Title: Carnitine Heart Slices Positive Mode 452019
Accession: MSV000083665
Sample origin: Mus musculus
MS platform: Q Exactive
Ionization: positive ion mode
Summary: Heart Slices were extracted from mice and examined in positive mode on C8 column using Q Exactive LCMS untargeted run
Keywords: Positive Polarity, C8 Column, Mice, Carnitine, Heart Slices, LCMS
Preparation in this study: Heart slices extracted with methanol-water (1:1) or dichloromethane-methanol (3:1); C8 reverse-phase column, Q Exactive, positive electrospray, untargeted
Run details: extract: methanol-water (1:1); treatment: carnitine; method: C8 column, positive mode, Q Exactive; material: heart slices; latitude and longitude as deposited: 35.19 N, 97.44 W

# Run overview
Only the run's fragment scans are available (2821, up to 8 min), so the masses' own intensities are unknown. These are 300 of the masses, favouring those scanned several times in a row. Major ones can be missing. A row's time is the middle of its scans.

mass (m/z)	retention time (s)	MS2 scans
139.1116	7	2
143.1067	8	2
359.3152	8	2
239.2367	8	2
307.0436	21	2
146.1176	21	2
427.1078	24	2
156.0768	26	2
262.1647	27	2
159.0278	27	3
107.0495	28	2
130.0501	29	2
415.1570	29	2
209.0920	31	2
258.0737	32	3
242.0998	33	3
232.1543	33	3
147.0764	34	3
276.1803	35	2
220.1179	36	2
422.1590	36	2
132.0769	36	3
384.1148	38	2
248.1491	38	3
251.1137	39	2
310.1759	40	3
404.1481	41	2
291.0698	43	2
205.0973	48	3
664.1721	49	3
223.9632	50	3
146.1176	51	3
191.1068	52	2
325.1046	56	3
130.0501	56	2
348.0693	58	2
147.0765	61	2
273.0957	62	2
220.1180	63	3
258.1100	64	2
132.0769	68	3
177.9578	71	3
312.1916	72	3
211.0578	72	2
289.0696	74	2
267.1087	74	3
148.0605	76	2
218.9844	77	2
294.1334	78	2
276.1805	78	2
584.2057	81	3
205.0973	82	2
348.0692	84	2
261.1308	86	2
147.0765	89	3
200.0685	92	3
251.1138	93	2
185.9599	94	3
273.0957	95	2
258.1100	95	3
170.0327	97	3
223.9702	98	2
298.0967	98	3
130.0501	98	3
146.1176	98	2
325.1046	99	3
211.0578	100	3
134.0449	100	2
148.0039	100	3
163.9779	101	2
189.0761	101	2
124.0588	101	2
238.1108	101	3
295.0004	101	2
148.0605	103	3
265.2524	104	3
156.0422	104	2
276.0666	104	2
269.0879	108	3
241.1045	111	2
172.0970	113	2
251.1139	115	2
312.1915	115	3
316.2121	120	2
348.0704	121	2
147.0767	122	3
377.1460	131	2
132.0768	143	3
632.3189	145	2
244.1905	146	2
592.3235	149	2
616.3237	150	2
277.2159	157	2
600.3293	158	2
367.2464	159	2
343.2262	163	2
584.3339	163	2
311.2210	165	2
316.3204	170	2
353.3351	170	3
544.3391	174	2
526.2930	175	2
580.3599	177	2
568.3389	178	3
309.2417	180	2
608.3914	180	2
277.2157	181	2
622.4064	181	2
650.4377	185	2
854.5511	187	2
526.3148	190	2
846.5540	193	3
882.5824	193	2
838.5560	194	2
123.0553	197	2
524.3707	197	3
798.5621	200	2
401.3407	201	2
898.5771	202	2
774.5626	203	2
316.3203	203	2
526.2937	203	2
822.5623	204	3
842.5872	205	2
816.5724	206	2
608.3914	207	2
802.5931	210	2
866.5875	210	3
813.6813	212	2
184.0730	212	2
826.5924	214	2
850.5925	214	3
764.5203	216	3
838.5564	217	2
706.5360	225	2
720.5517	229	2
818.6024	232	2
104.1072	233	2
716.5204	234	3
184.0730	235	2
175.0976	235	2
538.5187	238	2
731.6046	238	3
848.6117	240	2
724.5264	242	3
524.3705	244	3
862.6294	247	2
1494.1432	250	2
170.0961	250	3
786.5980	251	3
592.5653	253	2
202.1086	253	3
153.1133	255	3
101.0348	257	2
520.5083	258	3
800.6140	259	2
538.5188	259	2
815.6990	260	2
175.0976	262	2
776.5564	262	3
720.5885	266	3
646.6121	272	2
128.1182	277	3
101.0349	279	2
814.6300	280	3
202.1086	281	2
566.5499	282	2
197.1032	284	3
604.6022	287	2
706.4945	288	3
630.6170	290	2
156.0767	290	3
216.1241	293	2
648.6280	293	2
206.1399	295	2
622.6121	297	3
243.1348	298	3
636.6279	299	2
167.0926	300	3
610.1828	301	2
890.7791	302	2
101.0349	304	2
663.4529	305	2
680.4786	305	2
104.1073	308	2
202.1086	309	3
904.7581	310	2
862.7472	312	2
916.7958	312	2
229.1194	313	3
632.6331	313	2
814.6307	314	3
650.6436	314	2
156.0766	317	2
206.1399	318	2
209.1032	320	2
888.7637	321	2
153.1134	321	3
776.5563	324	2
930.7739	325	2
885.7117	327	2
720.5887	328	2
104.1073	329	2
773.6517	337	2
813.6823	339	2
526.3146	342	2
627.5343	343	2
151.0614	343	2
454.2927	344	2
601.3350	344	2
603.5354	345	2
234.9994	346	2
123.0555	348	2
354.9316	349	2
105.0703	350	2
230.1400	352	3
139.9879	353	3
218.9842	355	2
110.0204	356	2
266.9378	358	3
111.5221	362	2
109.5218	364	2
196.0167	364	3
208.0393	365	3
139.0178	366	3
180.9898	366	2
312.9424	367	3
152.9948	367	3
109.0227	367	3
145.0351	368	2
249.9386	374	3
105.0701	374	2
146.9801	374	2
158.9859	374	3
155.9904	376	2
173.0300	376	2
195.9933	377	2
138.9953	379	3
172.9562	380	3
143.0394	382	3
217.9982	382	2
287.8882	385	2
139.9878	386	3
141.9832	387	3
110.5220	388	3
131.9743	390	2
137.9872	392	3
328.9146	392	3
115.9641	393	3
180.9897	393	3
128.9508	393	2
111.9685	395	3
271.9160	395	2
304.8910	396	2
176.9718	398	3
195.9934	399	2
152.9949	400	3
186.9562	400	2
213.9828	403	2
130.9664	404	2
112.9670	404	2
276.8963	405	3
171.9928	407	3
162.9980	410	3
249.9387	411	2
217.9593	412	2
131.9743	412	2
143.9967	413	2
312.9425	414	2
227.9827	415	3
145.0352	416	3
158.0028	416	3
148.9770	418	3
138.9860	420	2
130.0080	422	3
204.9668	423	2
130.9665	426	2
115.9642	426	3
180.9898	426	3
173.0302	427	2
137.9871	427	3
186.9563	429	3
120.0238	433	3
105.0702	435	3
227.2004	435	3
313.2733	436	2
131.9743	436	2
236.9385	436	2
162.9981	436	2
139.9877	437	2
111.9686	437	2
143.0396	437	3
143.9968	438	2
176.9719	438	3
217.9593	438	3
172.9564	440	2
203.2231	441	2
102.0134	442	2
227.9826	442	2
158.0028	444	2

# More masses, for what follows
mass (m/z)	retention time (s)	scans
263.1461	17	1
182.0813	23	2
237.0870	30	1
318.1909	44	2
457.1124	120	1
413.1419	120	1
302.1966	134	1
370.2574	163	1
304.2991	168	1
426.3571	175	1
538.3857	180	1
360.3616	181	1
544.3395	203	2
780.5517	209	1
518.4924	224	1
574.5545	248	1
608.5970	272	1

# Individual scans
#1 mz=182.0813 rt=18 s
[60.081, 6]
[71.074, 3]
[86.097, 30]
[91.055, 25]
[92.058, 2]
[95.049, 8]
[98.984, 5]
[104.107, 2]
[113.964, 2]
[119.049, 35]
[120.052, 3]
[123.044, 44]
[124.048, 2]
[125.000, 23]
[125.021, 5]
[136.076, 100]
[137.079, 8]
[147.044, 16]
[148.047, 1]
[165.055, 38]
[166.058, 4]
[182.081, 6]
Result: Neutral formula C9H11NO3 ([M+H]+); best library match Tyrosine, SMILES NC(Cc1ccc(O)cc1)C(=O)O. Class: Organic acids and derivatives / Carboxylic acids and derivatives.
Peaks:
- m/z 182.081 C9H12NO3+ (precursor)
- m/z 165.055 C9H9O3+ (loss of NH3)
- m/z 147.044 C9H7O2+ (loss of H2O + NH3)
- m/z 136.076 C8H10NO+ (loss of CH2O2)
- m/z 123.044 C7H7O2+ (loss of C2H5NO)
- m/z 119.049 C8H7O+ (loss of CH5NO2)
- m/z 95.049 C6H7O+ (loss of C3H5NO2)
- m/z 91.055 C7H7+ (loss of C2H5NO3)

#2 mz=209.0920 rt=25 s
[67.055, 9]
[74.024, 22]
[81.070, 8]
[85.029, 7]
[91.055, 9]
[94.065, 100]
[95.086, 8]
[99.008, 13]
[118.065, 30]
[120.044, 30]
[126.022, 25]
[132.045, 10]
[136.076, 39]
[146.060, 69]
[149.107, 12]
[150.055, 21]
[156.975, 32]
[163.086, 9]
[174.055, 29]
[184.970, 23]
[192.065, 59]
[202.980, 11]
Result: [M+H]+ of C10H12N2O3. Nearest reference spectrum Kynurenine, C(=O)(O)C(N)CC(=O)c1ccccc1N; the fit is partial, so an isomer is as likely. (Organic oxygen compounds > Organooxygen compounds).
Peaks:
- m/z 192.065 C10H10NO3+ (loss of NH3)
- m/z 174.055 C10H8NO2+ (loss of H2O + NH3)
- m/z 163.086 C9H11N2O+ (loss of CH2O2)
- m/z 150.055 C8H8NO2+ (loss of C2H5NO)
- m/z 146.060 C9H8NO+ (loss of CH5NO2)
- m/z 136.076 C8H10NO+ (loss of C2H3NO2)
- m/z 132.045 C8H6NO+ (loss of C2H7NO2)
- m/z 120.044 C7H6NO+ (loss of C3H7NO2)
- m/z 118.065 C8H8N+ (loss of C2H5NO3)
- m/z 99.008 C4H3O3+
- m/z 94.065 C6H8N+
- m/z 91.055 C7H7+
- m/z 74.024 C2H4NO2+

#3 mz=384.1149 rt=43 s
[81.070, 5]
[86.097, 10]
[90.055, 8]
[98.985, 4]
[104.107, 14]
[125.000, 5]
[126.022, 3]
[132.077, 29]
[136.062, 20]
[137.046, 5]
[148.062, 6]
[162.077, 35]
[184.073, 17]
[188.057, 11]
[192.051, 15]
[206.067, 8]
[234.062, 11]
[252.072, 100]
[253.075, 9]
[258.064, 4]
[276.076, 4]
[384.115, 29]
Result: C14H17N5O8, [M+H]+: S-N6-succinyladenosine or an isomer (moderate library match). C(CC(=O)O)(Nc1ncnc2c1ncn2C1OC(CO)C(O)C1O)C(=O)O. Belongs to Nucleosides, nucleotides, and analogues / Purine nucleosides.

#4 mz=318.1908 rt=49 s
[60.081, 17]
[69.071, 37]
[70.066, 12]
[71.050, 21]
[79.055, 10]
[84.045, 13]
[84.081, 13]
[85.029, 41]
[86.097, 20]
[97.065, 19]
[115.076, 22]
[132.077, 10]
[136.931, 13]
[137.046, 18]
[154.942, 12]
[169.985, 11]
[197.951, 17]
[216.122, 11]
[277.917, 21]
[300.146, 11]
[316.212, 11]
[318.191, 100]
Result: acylcarnitine; CAR 8:1;O2; C15H27NO6; [M+H]+.
Peaks:
- m/z 318.191 C15H28NO6+ (precursor)
- m/z 137.046 C4H9O5+
- m/z 115.076 C6H11O2+
- m/z 97.065 C6H9O+
- m/z 86.097 C5H12N+
- m/z 85.029 C4H5O2+
- m/z 84.081 C5H10N+
- m/z 84.045 C4H6NO+
- m/z 79.055 C6H7+
- m/z 71.050 C4H7O+
- m/z 70.066 C4H8N+
- m/z 69.071 C5H9+
- m/z 60.081 C3H10N+

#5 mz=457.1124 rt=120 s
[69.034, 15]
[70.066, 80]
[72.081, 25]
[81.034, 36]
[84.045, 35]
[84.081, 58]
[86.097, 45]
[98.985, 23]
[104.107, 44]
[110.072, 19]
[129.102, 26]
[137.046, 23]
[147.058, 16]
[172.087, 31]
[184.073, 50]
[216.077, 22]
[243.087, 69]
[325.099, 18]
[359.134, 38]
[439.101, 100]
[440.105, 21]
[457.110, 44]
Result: Likely flavin mononucleotide, Cc1cc2nc3c(O)nc(=O)nc-3n(CC(O)C(O)C(O)COP(=O)(O)O)c2cc1C (C17H21N4O9P, [M+H]+). Likely class: Pteridines and derivatives.
Peaks:
- m/z 457.110 C17H22N4O9P+ (precursor)
- m/z 439.101 C17H20N4O8P+ (loss of H2O)
- m/z 216.077 C11H10N3O2+
- m/z 184.073 C5H15NO4P+
- m/z 172.087 C10H10N3+
- m/z 137.046 C5H5N4O+
- m/z 129.102 C6H13N2O+
- m/z 110.072 C5H8N3+
- m/z 104.107 C5H14NO+
- m/z 98.985 H4O4P+
- m/z 86.097 C5H12N+
- m/z 84.081 C5H10N+
- m/z 84.045 C4H6NO+
- m/z 81.034 C5H5O+
- m/z 72.081 C4H10N+
- m/z 70.066 C4H8N+
- m/z 69.034 C4H5O+
Candidates for C17H21N4O9P [M+H]+, with the chance of each:
- flavin mononucleotide, Cc1cc2nc3c(O)nc(=O)nc-3n(CC(O)C(O)C(O)COP(=O)(O)O)c2cc1C: 0.85
- Cc1cc2nc3c(=O)[nH]c(=O)nc-3n(CC(O)C(OP(=O)(O)O)C(O)CO)c2cc1C: 0.04
- other: 0.11

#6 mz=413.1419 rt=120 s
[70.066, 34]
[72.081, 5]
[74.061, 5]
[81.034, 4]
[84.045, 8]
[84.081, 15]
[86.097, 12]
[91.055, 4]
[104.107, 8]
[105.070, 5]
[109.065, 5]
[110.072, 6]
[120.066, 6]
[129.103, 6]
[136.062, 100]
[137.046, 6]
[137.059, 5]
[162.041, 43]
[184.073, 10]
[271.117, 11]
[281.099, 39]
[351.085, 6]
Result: Likely N6-Threonylcarbamoyladenosine, CC(O)C(NC(=O)Nc1ncnc2c1ncn2C1OC(CO)C(O)C1O)C(=O)O (C15H20N6O8, [M+H]+). Likely class: Purine nucleosides.
Peaks:
- m/z 137.059 C8H9O2+
- m/z 129.103 C6H13N2O+
- m/z 120.066 C4H10NO3+ (piece *NC(C(=O)O)C(C)O)
- m/z 110.072 C5H8N3+
- m/z 109.065 C7H9O+
- m/z 105.070 C8H9+
- m/z 104.107 C5H14NO+
- m/z 91.055 C7H7+
- m/z 86.097 C5H12N+
- m/z 84.081 C5H10N+
- m/z 84.045 C4H6NO+
- m/z 81.034 C5H5O+
- m/z 74.061 C3H8NO+
- m/z 72.081 C4H10N+
- m/z 70.066 C4H8N+
Candidates for C15H20N6O8 [M+H]+, with the chance of each:
- N6-Threonylcarbamoyladenosine, CC(O)C(NC(=O)Nc1ncnc2c1ncn2C1OC(CO)C(O)C1O)C(=O)O: 0.70
- CC(O)C(NC(=O)Nc1ncnc2nc[nH]c12)C(=O)OC1OC(CO)C(O)C1O: 0.03
- other: 0.27

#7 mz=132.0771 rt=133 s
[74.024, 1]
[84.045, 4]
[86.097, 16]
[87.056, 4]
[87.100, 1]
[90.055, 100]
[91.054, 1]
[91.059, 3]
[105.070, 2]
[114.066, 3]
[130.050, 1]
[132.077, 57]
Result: Likely Creatine, CN(CC(=O)O)C(=N)N (C4H9N3O2, [M+H]+). Likely class: Carboxylic acids and derivatives.
Peaks:
- m/z 132.077 C4H10N3O2+ (precursor)
- m/z 90.055 C3H8NO2+ (loss of CH2N2)
- m/z 87.056 C3H7N2O+ (loss of CH3NO)
Candidates for C4H9N3O2 [M+H]+, with the chance of each:
- Creatine, CN(CC(=O)O)C(=N)N: 0.89
- other: 0.11

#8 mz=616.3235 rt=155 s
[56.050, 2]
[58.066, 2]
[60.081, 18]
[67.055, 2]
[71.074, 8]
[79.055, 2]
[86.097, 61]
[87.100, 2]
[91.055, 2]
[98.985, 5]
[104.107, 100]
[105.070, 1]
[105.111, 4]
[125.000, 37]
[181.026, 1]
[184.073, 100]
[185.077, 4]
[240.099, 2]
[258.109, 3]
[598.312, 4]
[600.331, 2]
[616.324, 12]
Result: A weak lead: LPC 22:6;O3, C30H50NO10P, [M+H]+.
Peaks:
- m/z 616.324 C30H51NO10P+ (precursor)
- m/z 184.073 C5H15NO4P+
- m/z 125.000 C2H6O4P+
- m/z 104.107 C5H14NO+
- m/z 98.985 H4O4P+
- m/z 86.097 C5H12N+
- m/z 60.081 C3H10N+

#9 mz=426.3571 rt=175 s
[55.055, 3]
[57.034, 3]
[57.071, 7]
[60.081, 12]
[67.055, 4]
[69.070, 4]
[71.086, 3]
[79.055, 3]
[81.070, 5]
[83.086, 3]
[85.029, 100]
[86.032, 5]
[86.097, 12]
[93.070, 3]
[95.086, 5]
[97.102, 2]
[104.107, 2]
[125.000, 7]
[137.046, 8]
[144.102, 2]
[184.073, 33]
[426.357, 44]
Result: Fragments are those of a acylcarnitine. Mass fits CAR 18:1, C25H47NO4, as [M+H]+.
Peaks:
- m/z 426.357 C25H48NO4+ (precursor)
- m/z 95.086 C7H11+
- m/z 86.097 C5H12N+
- m/z 85.029 C4H5O2+
- m/z 81.070 C6H9+
- m/z 69.070 C5H9+
- m/z 67.055 C5H7+
- m/z 60.081 C3H10N+
- m/z 57.071 C4H9+

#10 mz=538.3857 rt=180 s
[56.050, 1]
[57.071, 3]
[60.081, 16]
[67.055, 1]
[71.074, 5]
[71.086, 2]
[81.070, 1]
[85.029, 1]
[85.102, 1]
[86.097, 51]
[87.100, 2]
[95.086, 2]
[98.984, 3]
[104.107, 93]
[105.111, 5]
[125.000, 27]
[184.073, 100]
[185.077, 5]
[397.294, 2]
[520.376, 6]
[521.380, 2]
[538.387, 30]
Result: Level 3: LPC 19:0 | C27H56NO7P | [M+H]+.
Peaks:
- m/z 538.387 C27H57NO7P+ (precursor)
- m/z 520.376 C27H55NO6P+ (loss of H2O)
- m/z 184.073 C5H15NO4P+
- m/z 125.000 C2H6O4P+
- m/z 104.107 C5H14NO+
- m/z 86.097 C5H12N+
- m/z 60.081 C3H10N+

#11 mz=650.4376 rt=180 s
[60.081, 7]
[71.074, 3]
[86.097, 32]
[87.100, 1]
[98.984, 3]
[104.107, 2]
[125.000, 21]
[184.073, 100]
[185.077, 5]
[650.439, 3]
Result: Likely the lipid PC 25:1;O (C33H65NO9P, [M]+).
Peaks:
- m/z 650.439 C33H65NO9P+ (precursor)
- m/z 184.073 C5H15NO4P+
- m/z 125.000 C2H6O4P+
- m/z 86.097 C5H12N+
- m/z 60.081 C3H10N+

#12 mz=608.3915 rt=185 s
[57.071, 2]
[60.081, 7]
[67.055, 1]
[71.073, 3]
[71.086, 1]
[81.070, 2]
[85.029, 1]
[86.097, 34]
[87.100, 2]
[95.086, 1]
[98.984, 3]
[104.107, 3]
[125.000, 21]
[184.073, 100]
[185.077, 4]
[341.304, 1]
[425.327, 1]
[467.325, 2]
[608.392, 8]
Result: A weak lead: PC 22:1;O, C30H58NO9P, [M+H]+.
Peaks:
- m/z 608.392 C30H59NO9P+ (precursor)
- m/z 184.073 C5H15NO4P+
- m/z 125.000 C2H6O4P+
- m/z 86.097 C5H12N+
- m/z 60.081 C3H10N+

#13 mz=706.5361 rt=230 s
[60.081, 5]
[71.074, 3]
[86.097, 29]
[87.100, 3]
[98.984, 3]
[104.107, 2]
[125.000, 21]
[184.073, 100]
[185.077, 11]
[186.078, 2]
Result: Fragments are those of a phosphatidylcholine. Mass fits PC 30:0, C38H76NO8P, as [M+H]+.
Peaks:
- m/z 184.073 C5H15NO4P+
- m/z 125.000 C2H6O4P+
- m/z 86.097 C5H12N+
- m/z 60.081 C3H10N+

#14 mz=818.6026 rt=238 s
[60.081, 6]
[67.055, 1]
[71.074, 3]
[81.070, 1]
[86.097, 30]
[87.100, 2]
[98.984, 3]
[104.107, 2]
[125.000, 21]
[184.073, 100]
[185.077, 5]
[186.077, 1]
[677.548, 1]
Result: Lipid: PC O-40:7 (C48H84NO7P, [M+H]+). Sum composition; the individual chains are not resolved.
Peaks:
- m/z 184.073 C5H15NO4P+
- m/z 125.000 C2H6O4P+
- m/z 86.097 C5H12N+
- m/z 60.081 C3H10N+

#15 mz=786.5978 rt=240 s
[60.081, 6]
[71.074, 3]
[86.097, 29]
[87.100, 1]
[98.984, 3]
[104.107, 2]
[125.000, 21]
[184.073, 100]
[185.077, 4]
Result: Lipid: PC 36:2 (C44H84NO8P, [M+H]+).
Peaks:
- m/z 184.073 C5H15NO4P+
- m/z 125.000 C2H6O4P+
- m/z 86.097 C5H12N+
- m/z 60.081 C3H10N+

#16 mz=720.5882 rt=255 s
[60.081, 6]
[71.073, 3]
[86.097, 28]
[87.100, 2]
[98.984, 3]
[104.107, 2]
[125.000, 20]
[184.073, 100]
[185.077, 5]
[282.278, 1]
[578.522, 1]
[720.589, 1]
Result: Level 3: PC O-32:0 | C40H82NO7P | [M+H]+.
Peaks:
- m/z 720.589 C40H83NO7P+ (precursor)
- m/z 184.073 C5H15NO4P+
- m/z 125.000 C2H6O4P+
- m/z 86.097 C5H12N+
- m/z 60.081 C3H10N+

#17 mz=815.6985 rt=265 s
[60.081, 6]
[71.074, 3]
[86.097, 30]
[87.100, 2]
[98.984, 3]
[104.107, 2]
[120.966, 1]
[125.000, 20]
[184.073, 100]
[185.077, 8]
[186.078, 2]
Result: SM 42:1;O2, C47H95N2O6P, [M+H]+; sphingomyelin by its class-specific fragments.
Peaks:
- m/z 184.073 C5H15NO4P+
- m/z 125.000 C2H6O4P+
- m/z 86.097 C5H12N+
- m/z 60.081 C3H10N+

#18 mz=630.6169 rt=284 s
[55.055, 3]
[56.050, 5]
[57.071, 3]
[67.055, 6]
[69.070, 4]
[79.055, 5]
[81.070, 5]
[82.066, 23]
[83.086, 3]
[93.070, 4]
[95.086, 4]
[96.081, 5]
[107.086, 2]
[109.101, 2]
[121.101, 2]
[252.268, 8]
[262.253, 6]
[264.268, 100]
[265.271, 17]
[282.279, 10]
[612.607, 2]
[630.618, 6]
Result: Fragments are those of a ceramide. Mass fits Cer 18:1;O2/24:1, C42H81NO3, as [M+H-H2O]+.
Peaks:
- m/z 630.618 C42H80NO2+ (precursor)
- m/z 282.279 C18H36NO+
- m/z 264.268 C18H34N+
- m/z 262.253 C18H32N+
- m/z 252.268 C17H34N+
- m/z 96.081 C6H10N+
- m/z 95.086 C7H11+
- m/z 93.070 C7H9+
- m/z 82.066 C5H8N+
- m/z 81.070 C6H9+
- m/z 79.055 C6H7+
- m/z 67.055 C5H7+
- m/z 56.050 C3H6N+

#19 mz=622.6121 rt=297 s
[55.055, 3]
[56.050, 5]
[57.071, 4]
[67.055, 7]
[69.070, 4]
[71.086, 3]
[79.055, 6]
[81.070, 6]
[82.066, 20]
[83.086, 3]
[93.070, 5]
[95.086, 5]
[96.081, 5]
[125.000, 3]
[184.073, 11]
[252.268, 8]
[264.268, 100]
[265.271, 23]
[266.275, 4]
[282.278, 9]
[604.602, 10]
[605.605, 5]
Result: ceramide; Cer 18:1;O2/22:0; C40H79NO3; [M+H]+.
Peaks:
- m/z 604.602 C40H78NO2+ (loss of H2O)
- m/z 282.278 C18H36NO+
- m/z 264.268 C18H34N+
- m/z 252.268 C17H34N+
- m/z 96.081 C6H10N+
- m/z 95.086 C7H11+
- m/z 93.070 C7H9+
- m/z 82.066 C5H8N+
- m/z 81.070 C6H9+
- m/z 79.055 C6H7+
- m/z 69.070 C5H9+
- m/z 67.055 C5H7+
- m/z 57.071 C4H9+
- m/z 56.050 C3H6N+

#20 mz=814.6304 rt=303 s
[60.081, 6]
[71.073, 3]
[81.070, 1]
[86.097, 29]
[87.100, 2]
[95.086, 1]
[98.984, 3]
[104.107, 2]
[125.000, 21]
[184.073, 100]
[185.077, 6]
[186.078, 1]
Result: Lipid: PC 38:2 (C46H88NO8P, [M+H]+). Only the total of carbons and double bonds is known.
Peaks:
- m/z 184.073 C5H15NO4P+
- m/z 125.000 C2H6O4P+
- m/z 86.097 C5H12N+
- m/z 60.081 C3H10N+

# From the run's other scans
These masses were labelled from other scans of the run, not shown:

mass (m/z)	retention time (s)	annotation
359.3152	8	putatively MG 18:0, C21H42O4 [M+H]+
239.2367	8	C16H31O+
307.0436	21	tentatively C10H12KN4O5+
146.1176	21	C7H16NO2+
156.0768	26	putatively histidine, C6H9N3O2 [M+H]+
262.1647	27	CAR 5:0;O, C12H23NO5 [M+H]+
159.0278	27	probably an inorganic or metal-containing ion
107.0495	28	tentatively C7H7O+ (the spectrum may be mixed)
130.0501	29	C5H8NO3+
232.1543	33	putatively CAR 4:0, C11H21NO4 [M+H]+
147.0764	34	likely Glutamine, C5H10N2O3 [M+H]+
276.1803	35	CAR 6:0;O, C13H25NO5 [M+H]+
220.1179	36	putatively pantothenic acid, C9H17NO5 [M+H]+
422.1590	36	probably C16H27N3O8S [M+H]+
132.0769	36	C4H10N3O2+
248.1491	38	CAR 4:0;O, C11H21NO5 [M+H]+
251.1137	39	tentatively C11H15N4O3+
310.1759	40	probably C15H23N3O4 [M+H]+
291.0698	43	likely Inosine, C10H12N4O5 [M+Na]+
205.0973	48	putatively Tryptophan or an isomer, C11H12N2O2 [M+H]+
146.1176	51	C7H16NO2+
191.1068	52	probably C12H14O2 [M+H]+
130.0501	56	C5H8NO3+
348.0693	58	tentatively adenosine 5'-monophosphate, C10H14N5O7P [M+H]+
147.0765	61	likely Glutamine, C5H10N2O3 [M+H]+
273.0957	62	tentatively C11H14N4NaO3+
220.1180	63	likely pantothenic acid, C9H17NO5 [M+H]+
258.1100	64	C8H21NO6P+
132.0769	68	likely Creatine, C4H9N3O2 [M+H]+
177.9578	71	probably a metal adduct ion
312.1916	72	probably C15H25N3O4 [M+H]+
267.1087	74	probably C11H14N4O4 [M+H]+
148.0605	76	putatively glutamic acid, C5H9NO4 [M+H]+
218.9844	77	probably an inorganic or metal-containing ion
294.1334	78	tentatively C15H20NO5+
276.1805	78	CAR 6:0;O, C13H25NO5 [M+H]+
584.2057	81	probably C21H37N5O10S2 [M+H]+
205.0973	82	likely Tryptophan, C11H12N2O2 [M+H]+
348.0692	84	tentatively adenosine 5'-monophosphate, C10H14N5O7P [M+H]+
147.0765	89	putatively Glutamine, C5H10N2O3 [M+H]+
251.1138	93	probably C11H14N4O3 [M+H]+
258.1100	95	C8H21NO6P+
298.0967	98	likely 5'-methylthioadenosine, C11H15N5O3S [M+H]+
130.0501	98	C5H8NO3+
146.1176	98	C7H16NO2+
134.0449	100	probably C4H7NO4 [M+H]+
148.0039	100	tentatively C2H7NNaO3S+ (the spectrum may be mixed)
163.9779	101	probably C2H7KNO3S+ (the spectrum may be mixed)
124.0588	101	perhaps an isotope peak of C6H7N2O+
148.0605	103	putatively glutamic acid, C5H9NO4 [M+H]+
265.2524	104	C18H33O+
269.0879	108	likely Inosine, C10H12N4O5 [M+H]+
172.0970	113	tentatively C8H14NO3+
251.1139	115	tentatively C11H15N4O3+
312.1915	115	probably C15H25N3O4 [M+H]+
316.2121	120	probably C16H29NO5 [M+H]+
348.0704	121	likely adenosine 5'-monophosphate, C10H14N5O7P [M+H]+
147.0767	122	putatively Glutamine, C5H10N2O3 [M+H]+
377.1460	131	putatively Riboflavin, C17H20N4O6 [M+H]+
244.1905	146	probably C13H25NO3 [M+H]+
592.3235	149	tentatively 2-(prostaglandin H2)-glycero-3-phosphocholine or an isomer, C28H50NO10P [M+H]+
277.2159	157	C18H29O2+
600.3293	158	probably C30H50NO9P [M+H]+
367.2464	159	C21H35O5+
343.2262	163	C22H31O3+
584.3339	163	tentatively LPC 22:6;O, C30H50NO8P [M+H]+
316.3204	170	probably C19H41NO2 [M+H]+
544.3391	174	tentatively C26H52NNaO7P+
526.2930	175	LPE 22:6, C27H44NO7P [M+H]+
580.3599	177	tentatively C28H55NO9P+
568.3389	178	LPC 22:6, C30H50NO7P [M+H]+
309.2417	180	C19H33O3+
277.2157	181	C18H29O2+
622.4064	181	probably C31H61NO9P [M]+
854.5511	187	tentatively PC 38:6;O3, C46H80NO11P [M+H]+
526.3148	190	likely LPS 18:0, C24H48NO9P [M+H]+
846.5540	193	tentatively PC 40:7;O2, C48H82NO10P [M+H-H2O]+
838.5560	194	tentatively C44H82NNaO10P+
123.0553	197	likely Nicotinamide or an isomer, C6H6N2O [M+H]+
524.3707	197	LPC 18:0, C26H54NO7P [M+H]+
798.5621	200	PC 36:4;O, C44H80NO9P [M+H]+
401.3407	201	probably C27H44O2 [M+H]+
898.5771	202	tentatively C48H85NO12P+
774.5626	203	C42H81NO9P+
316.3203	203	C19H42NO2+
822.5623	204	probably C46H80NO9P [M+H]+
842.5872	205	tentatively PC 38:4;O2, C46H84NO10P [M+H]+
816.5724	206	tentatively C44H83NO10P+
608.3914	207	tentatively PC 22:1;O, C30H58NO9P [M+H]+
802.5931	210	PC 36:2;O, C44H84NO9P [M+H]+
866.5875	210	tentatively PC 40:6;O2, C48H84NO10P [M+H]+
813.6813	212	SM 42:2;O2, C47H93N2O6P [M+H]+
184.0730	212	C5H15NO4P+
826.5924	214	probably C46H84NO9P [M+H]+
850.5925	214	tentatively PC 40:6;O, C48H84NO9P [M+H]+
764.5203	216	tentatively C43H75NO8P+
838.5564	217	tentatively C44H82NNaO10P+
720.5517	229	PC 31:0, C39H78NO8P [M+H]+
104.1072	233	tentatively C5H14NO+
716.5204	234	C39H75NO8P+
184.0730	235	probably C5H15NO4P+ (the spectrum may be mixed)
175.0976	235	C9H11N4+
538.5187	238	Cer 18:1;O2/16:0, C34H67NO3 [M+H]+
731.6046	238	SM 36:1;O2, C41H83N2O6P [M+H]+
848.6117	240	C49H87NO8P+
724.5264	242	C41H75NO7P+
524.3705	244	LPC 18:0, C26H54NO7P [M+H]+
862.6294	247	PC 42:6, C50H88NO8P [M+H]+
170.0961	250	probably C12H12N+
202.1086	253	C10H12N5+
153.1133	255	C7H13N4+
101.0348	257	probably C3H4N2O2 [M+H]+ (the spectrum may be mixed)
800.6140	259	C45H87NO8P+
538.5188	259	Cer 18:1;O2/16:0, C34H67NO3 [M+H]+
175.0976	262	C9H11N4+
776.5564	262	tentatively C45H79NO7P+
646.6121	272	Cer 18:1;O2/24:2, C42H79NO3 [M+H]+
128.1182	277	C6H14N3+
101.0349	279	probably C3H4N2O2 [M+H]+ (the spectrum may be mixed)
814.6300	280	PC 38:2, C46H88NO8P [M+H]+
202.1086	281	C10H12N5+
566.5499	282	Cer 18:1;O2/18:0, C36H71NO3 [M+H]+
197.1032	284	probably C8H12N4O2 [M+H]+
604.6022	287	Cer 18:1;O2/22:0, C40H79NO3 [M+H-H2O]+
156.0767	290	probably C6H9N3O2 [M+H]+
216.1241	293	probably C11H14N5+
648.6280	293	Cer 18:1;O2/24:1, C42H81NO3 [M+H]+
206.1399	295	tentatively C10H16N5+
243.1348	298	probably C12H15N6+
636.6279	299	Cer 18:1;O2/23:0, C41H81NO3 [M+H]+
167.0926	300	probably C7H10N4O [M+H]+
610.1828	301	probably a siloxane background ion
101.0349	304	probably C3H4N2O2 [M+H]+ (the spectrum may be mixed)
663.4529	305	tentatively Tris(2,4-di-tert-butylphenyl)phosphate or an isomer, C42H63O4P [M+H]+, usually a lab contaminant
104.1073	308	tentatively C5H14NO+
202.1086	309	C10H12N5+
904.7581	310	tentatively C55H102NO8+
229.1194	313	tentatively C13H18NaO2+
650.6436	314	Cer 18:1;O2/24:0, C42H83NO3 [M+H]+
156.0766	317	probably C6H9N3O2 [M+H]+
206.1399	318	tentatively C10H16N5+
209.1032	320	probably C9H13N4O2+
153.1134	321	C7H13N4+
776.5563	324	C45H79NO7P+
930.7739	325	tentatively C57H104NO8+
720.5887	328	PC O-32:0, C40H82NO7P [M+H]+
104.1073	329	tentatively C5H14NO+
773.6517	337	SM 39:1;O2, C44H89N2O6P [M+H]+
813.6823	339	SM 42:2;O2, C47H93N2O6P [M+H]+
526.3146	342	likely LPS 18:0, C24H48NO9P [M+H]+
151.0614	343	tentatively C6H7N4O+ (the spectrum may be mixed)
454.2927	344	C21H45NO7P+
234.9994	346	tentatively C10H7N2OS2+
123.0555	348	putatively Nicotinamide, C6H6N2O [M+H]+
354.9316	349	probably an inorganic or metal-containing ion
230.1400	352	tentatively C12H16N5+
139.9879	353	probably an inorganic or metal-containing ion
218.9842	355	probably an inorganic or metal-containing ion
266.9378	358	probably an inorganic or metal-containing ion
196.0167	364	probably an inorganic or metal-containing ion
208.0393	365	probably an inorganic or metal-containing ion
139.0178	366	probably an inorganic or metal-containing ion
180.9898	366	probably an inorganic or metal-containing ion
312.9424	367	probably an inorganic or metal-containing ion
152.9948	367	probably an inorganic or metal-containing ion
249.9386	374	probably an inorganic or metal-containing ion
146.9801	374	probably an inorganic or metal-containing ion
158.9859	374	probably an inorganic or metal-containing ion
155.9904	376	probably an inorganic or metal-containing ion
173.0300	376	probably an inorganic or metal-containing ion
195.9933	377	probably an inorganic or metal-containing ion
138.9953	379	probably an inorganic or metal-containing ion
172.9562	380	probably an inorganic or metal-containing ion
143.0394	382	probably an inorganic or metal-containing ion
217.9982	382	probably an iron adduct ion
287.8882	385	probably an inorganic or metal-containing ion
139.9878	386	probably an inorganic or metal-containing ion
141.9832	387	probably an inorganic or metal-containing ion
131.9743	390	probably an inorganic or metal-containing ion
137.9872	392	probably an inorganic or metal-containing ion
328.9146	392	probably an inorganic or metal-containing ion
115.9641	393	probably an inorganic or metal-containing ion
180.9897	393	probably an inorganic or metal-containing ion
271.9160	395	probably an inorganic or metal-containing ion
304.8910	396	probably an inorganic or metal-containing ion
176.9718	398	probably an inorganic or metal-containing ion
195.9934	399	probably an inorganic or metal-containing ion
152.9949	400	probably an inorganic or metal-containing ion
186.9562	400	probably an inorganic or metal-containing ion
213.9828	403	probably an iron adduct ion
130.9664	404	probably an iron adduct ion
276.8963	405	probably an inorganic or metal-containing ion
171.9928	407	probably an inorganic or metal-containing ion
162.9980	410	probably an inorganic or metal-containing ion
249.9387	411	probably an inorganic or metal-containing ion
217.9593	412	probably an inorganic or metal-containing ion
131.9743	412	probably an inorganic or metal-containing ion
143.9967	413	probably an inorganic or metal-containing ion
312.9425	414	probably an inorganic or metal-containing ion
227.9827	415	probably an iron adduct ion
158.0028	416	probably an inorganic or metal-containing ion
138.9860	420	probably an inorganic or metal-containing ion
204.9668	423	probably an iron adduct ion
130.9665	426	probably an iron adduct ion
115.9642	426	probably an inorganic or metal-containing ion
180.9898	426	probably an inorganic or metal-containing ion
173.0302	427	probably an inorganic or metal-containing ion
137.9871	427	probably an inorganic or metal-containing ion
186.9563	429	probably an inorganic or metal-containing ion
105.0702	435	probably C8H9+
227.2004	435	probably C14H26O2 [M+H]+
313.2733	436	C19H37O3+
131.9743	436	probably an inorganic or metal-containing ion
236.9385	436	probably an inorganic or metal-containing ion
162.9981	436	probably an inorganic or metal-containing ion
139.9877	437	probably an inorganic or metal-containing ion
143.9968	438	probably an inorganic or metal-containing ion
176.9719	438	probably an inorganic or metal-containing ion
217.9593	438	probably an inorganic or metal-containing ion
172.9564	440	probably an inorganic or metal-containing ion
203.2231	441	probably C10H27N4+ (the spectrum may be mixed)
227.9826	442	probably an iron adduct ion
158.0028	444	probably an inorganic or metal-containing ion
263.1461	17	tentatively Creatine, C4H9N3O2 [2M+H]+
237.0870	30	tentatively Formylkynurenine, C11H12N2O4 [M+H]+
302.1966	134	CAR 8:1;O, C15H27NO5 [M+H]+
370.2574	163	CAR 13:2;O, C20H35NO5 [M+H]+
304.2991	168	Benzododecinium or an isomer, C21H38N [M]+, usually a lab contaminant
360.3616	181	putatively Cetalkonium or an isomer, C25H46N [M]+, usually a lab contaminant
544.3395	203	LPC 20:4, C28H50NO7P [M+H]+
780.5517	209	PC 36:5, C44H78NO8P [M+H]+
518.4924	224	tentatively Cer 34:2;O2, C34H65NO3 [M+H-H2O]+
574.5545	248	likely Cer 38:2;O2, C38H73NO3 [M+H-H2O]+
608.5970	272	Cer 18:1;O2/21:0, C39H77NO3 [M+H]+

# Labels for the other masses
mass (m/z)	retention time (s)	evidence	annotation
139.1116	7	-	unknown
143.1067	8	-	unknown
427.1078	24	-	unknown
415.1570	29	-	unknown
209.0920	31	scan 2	tentatively Kynurenine or an isomer, C10H12N2O3 [M+H]+
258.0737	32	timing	probably [M+K]+ of the molecule that gives 220.1179 (putatively pantothenic acid)
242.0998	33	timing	probably [M+Na]+ of the molecule that gives 220.1179 (putatively pantothenic acid)
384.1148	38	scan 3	tentatively S-N6-succinyladenosine or an isomer, C14H17N5O8 [M+H]+
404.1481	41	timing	probably [M+H-H2O]+ of the molecule that gives 422.1590 (C16H27N3O8S)
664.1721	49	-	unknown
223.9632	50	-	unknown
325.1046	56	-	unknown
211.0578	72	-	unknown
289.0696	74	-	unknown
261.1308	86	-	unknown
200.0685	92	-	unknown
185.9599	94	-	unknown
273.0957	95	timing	probably [M+Na]+ of the molecule that gives 251.1138 (C11H14N4O3)
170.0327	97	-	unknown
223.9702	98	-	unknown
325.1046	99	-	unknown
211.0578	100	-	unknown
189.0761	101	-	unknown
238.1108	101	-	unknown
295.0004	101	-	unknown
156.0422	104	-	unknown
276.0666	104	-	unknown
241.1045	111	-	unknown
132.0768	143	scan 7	likely Creatine, C4H9N3O2 [M+H]+
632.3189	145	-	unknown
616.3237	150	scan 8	tentatively LPC 22:6;O3, C30H50NO10P [M+H]+
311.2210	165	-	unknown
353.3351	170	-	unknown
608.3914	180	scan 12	tentatively PC 22:1;O, C30H58NO9P [M+H]+
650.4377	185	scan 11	likely PC 25:1;O, C33H65NO9P [M]+
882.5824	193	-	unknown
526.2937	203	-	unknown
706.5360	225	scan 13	PC 30:0, C38H76NO8P [M+H]+
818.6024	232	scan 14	PC O-40:7, C48H84NO7P [M+H]+
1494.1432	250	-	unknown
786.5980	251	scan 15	PC 36:2, C44H84NO8P [M+H]+
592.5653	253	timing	probably [M+H]+ of the molecule that gives 574.5545 (likely Cer 38:2;O2)
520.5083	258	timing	probably [M+H-H2O]+ of the molecule that gives 538.5188 (Cer 18:1;O2/16:0)
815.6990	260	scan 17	SM 42:1;O2, C47H95N2O6P [M+H]+
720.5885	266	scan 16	PC O-32:0, C40H82NO7P [M+H]+
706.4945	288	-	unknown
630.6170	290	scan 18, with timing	probably [M+H-H2O]+ of the molecule that gives 648.6280 (Cer 18:1;O2/24:1)
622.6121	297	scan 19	Cer 18:1;O2/22:0, C40H79NO3 [M+H]+
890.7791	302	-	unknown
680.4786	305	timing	probably [M+NH4]+ of the molecule that gives 663.4529 (tentatively Tris(2,4-di-tert-butylphenyl)phosphate or an isomer), usually a lab contaminant
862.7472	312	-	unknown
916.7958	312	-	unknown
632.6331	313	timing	probably [M+H-H2O]+ of the molecule that gives 650.6436 (Cer 18:1;O2/24:0)
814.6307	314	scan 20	PC 38:2, C46H88NO8P [M+H]+
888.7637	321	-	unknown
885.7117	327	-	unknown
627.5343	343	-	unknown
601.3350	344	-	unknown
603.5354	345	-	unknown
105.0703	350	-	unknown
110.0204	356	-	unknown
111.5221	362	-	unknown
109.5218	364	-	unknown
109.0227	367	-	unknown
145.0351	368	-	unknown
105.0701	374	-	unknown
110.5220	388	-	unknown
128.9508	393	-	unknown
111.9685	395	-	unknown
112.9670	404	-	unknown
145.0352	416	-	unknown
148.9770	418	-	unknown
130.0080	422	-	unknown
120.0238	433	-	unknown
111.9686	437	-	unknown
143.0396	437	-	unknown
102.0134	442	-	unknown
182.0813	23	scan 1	putatively Tyrosine, C9H11NO3 [M+H]+
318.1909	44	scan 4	CAR 8:1;O2, C15H27NO6 [M+H]+
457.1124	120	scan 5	likely flavin mononucleotide, C17H21N4O9P [M+H]+
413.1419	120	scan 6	likely N6-Threonylcarbamoyladenosine, C15H20N6O8 [M+H]+
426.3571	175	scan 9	CAR 18:1, C25H47NO4 [M+H]+
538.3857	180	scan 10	LPC 19:0, C27H56NO7P [M+H]+

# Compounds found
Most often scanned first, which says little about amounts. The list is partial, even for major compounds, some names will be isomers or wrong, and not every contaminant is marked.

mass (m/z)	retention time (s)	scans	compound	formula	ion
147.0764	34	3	likely Glutamine	C5H10N2O3	[M+H]+
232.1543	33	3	putatively CAR 4:0	C11H21NO4	[M+H]+
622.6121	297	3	Cer 18:1;O2/22:0	C40H79NO3	[M+H]+
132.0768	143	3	likely Creatine	C4H9N3O2	[M+H]+
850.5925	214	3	tentatively PC 40:6;O	C48H84NO9P	[M+H]+
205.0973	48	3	putatively Tryptophan or an isomer	C11H12N2O2	[M+H]+
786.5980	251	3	PC 36:2	C44H84NO8P	[M+H]+
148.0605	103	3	putatively glutamic acid	C5H9NO4	[M+H]+
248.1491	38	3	CAR 4:0;O	C11H21NO5	[M+H]+
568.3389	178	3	LPC 22:6	C30H50NO7P	[M+H]+
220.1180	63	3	likely pantothenic acid	C9H17NO5	[M+H]+
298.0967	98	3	likely 5'-methylthioadenosine	C11H15N5O3S	[M+H]+
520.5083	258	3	Cer 18:1;O2/16:0	C34H67NO3	probably [M+H-H2O]+
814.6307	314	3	PC 38:2	C46H88NO8P	[M+H]+
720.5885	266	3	PC O-32:0	C40H82NO7P	[M+H]+
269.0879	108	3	likely Inosine	C10H12N4O5	[M+H]+
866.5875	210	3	tentatively PC 40:6;O2	C48H84NO10P	[M+H]+
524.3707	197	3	LPC 18:0	C26H54NO7P	[M+H]+
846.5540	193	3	tentatively PC 40:7;O2	C48H82NO10P	[M+H-H2O]+
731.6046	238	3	SM 36:1;O2	C41H83N2O6P	[M+H]+
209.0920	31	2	tentatively Kynurenine or an isomer	C10H12N2O3	[M+H]+
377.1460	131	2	putatively Riboflavin	C17H20N4O6	[M+H]+
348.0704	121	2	likely adenosine 5'-monophosphate	C10H14N5O7P	[M+H]+
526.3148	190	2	likely LPS 18:0	C24H48NO9P	[M+H]+
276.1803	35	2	CAR 6:0;O	C13H25NO5	[M+H]+
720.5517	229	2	PC 31:0	C39H78NO8P	[M+H]+
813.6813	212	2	SM 42:2;O2	C47H93N2O6P	[M+H]+
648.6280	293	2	Cer 18:1;O2/24:1	C42H81NO3	[M+H]+
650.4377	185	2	likely PC 25:1;O	C33H65NO9P	[M]+
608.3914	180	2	tentatively PC 22:1;O	C30H58NO9P	[M+H]+
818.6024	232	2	PC O-40:7	C48H84NO7P	[M+H]+
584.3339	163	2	tentatively LPC 22:6;O	C30H50NO8P	[M+H]+
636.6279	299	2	Cer 18:1;O2/23:0	C41H81NO3	[M+H]+
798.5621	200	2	PC 36:4;O	C44H80NO9P	[M+H]+
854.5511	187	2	tentatively PC 38:6;O3	C46H80NO11P	[M+H]+
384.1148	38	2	tentatively S-N6-succinyladenosine or an isomer	C14H17N5O8	[M+H]+
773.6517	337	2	SM 39:1;O2	C44H89N2O6P	[M+H]+
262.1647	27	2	CAR 5:0;O	C12H23NO5	[M+H]+
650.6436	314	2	Cer 18:1;O2/24:0	C42H83NO3	[M+H]+
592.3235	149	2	tentatively 2-(prostaglandin H2)-glycero-3-phosphocholine or an isomer	C28H50NO10P	[M+H]+
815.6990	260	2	SM 42:1;O2	C47H95N2O6P	[M+H]+
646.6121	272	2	Cer 18:1;O2/24:2	C42H79NO3	[M+H]+
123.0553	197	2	likely Nicotinamide or an isomer	C6H6N2O	[M+H]+
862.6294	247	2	PC 42:6	C50H88NO8P	[M+H]+
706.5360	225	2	PC 30:0	C38H76NO8P	[M+H]+
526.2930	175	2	LPE 22:6	C27H44NO7P	[M+H]+
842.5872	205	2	tentatively PC 38:4;O2	C46H84NO10P	[M+H]+
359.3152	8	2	putatively MG 18:0	C21H42O4	[M+H]+
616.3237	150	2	tentatively LPC 22:6;O3	C30H50NO10P	[M+H]+
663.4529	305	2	tentatively Tris(2,4-di-tert-butylphenyl)phosphate or an isomer, usually a lab contaminant	C42H63O4P	[M+H]+
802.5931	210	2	PC 36:2;O	C44H84NO9P	[M+H]+
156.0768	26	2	putatively histidine	C6H9N3O2	[M+H]+
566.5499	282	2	Cer 18:1;O2/18:0	C36H71NO3	[M+H]+
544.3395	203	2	LPC 20:4	C28H50NO7P	[M+H]+
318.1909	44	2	CAR 8:1;O2	C15H27NO6	[M+H]+
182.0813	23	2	putatively Tyrosine	C9H11NO3	[M+H]+
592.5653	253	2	likely Cer 38:2;O2	C38H73NO3	probably [M+H]+
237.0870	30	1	tentatively Formylkynurenine	C11H12N2O4	[M+H]+
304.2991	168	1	Benzododecinium or an isomer, usually a lab contaminant	C21H38N	[M]+
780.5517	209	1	PC 36:5	C44H78NO8P	[M+H]+
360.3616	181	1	putatively Cetalkonium or an isomer, usually a lab contaminant	C25H46N	[M]+
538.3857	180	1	LPC 19:0	C27H56NO7P	[M+H]+
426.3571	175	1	CAR 18:1	C25H47NO4	[M+H]+
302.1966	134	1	CAR 8:1;O	C15H27NO5	[M+H]+
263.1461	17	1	tentatively Creatine	C4H9N3O2	[2M+H]+
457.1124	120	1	likely flavin mononucleotide	C17H21N4O9P	[M+H]+
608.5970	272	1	Cer 18:1;O2/21:0	C39H77NO3	[M+H]+
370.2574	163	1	CAR 13:2;O	C20H35NO5	[M+H]+
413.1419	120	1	likely N6-Threonylcarbamoyladenosine	C15H20N6O8	[M+H]+
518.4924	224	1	tentatively Cer 34:2;O2	C34H65NO3	[M+H-H2O]+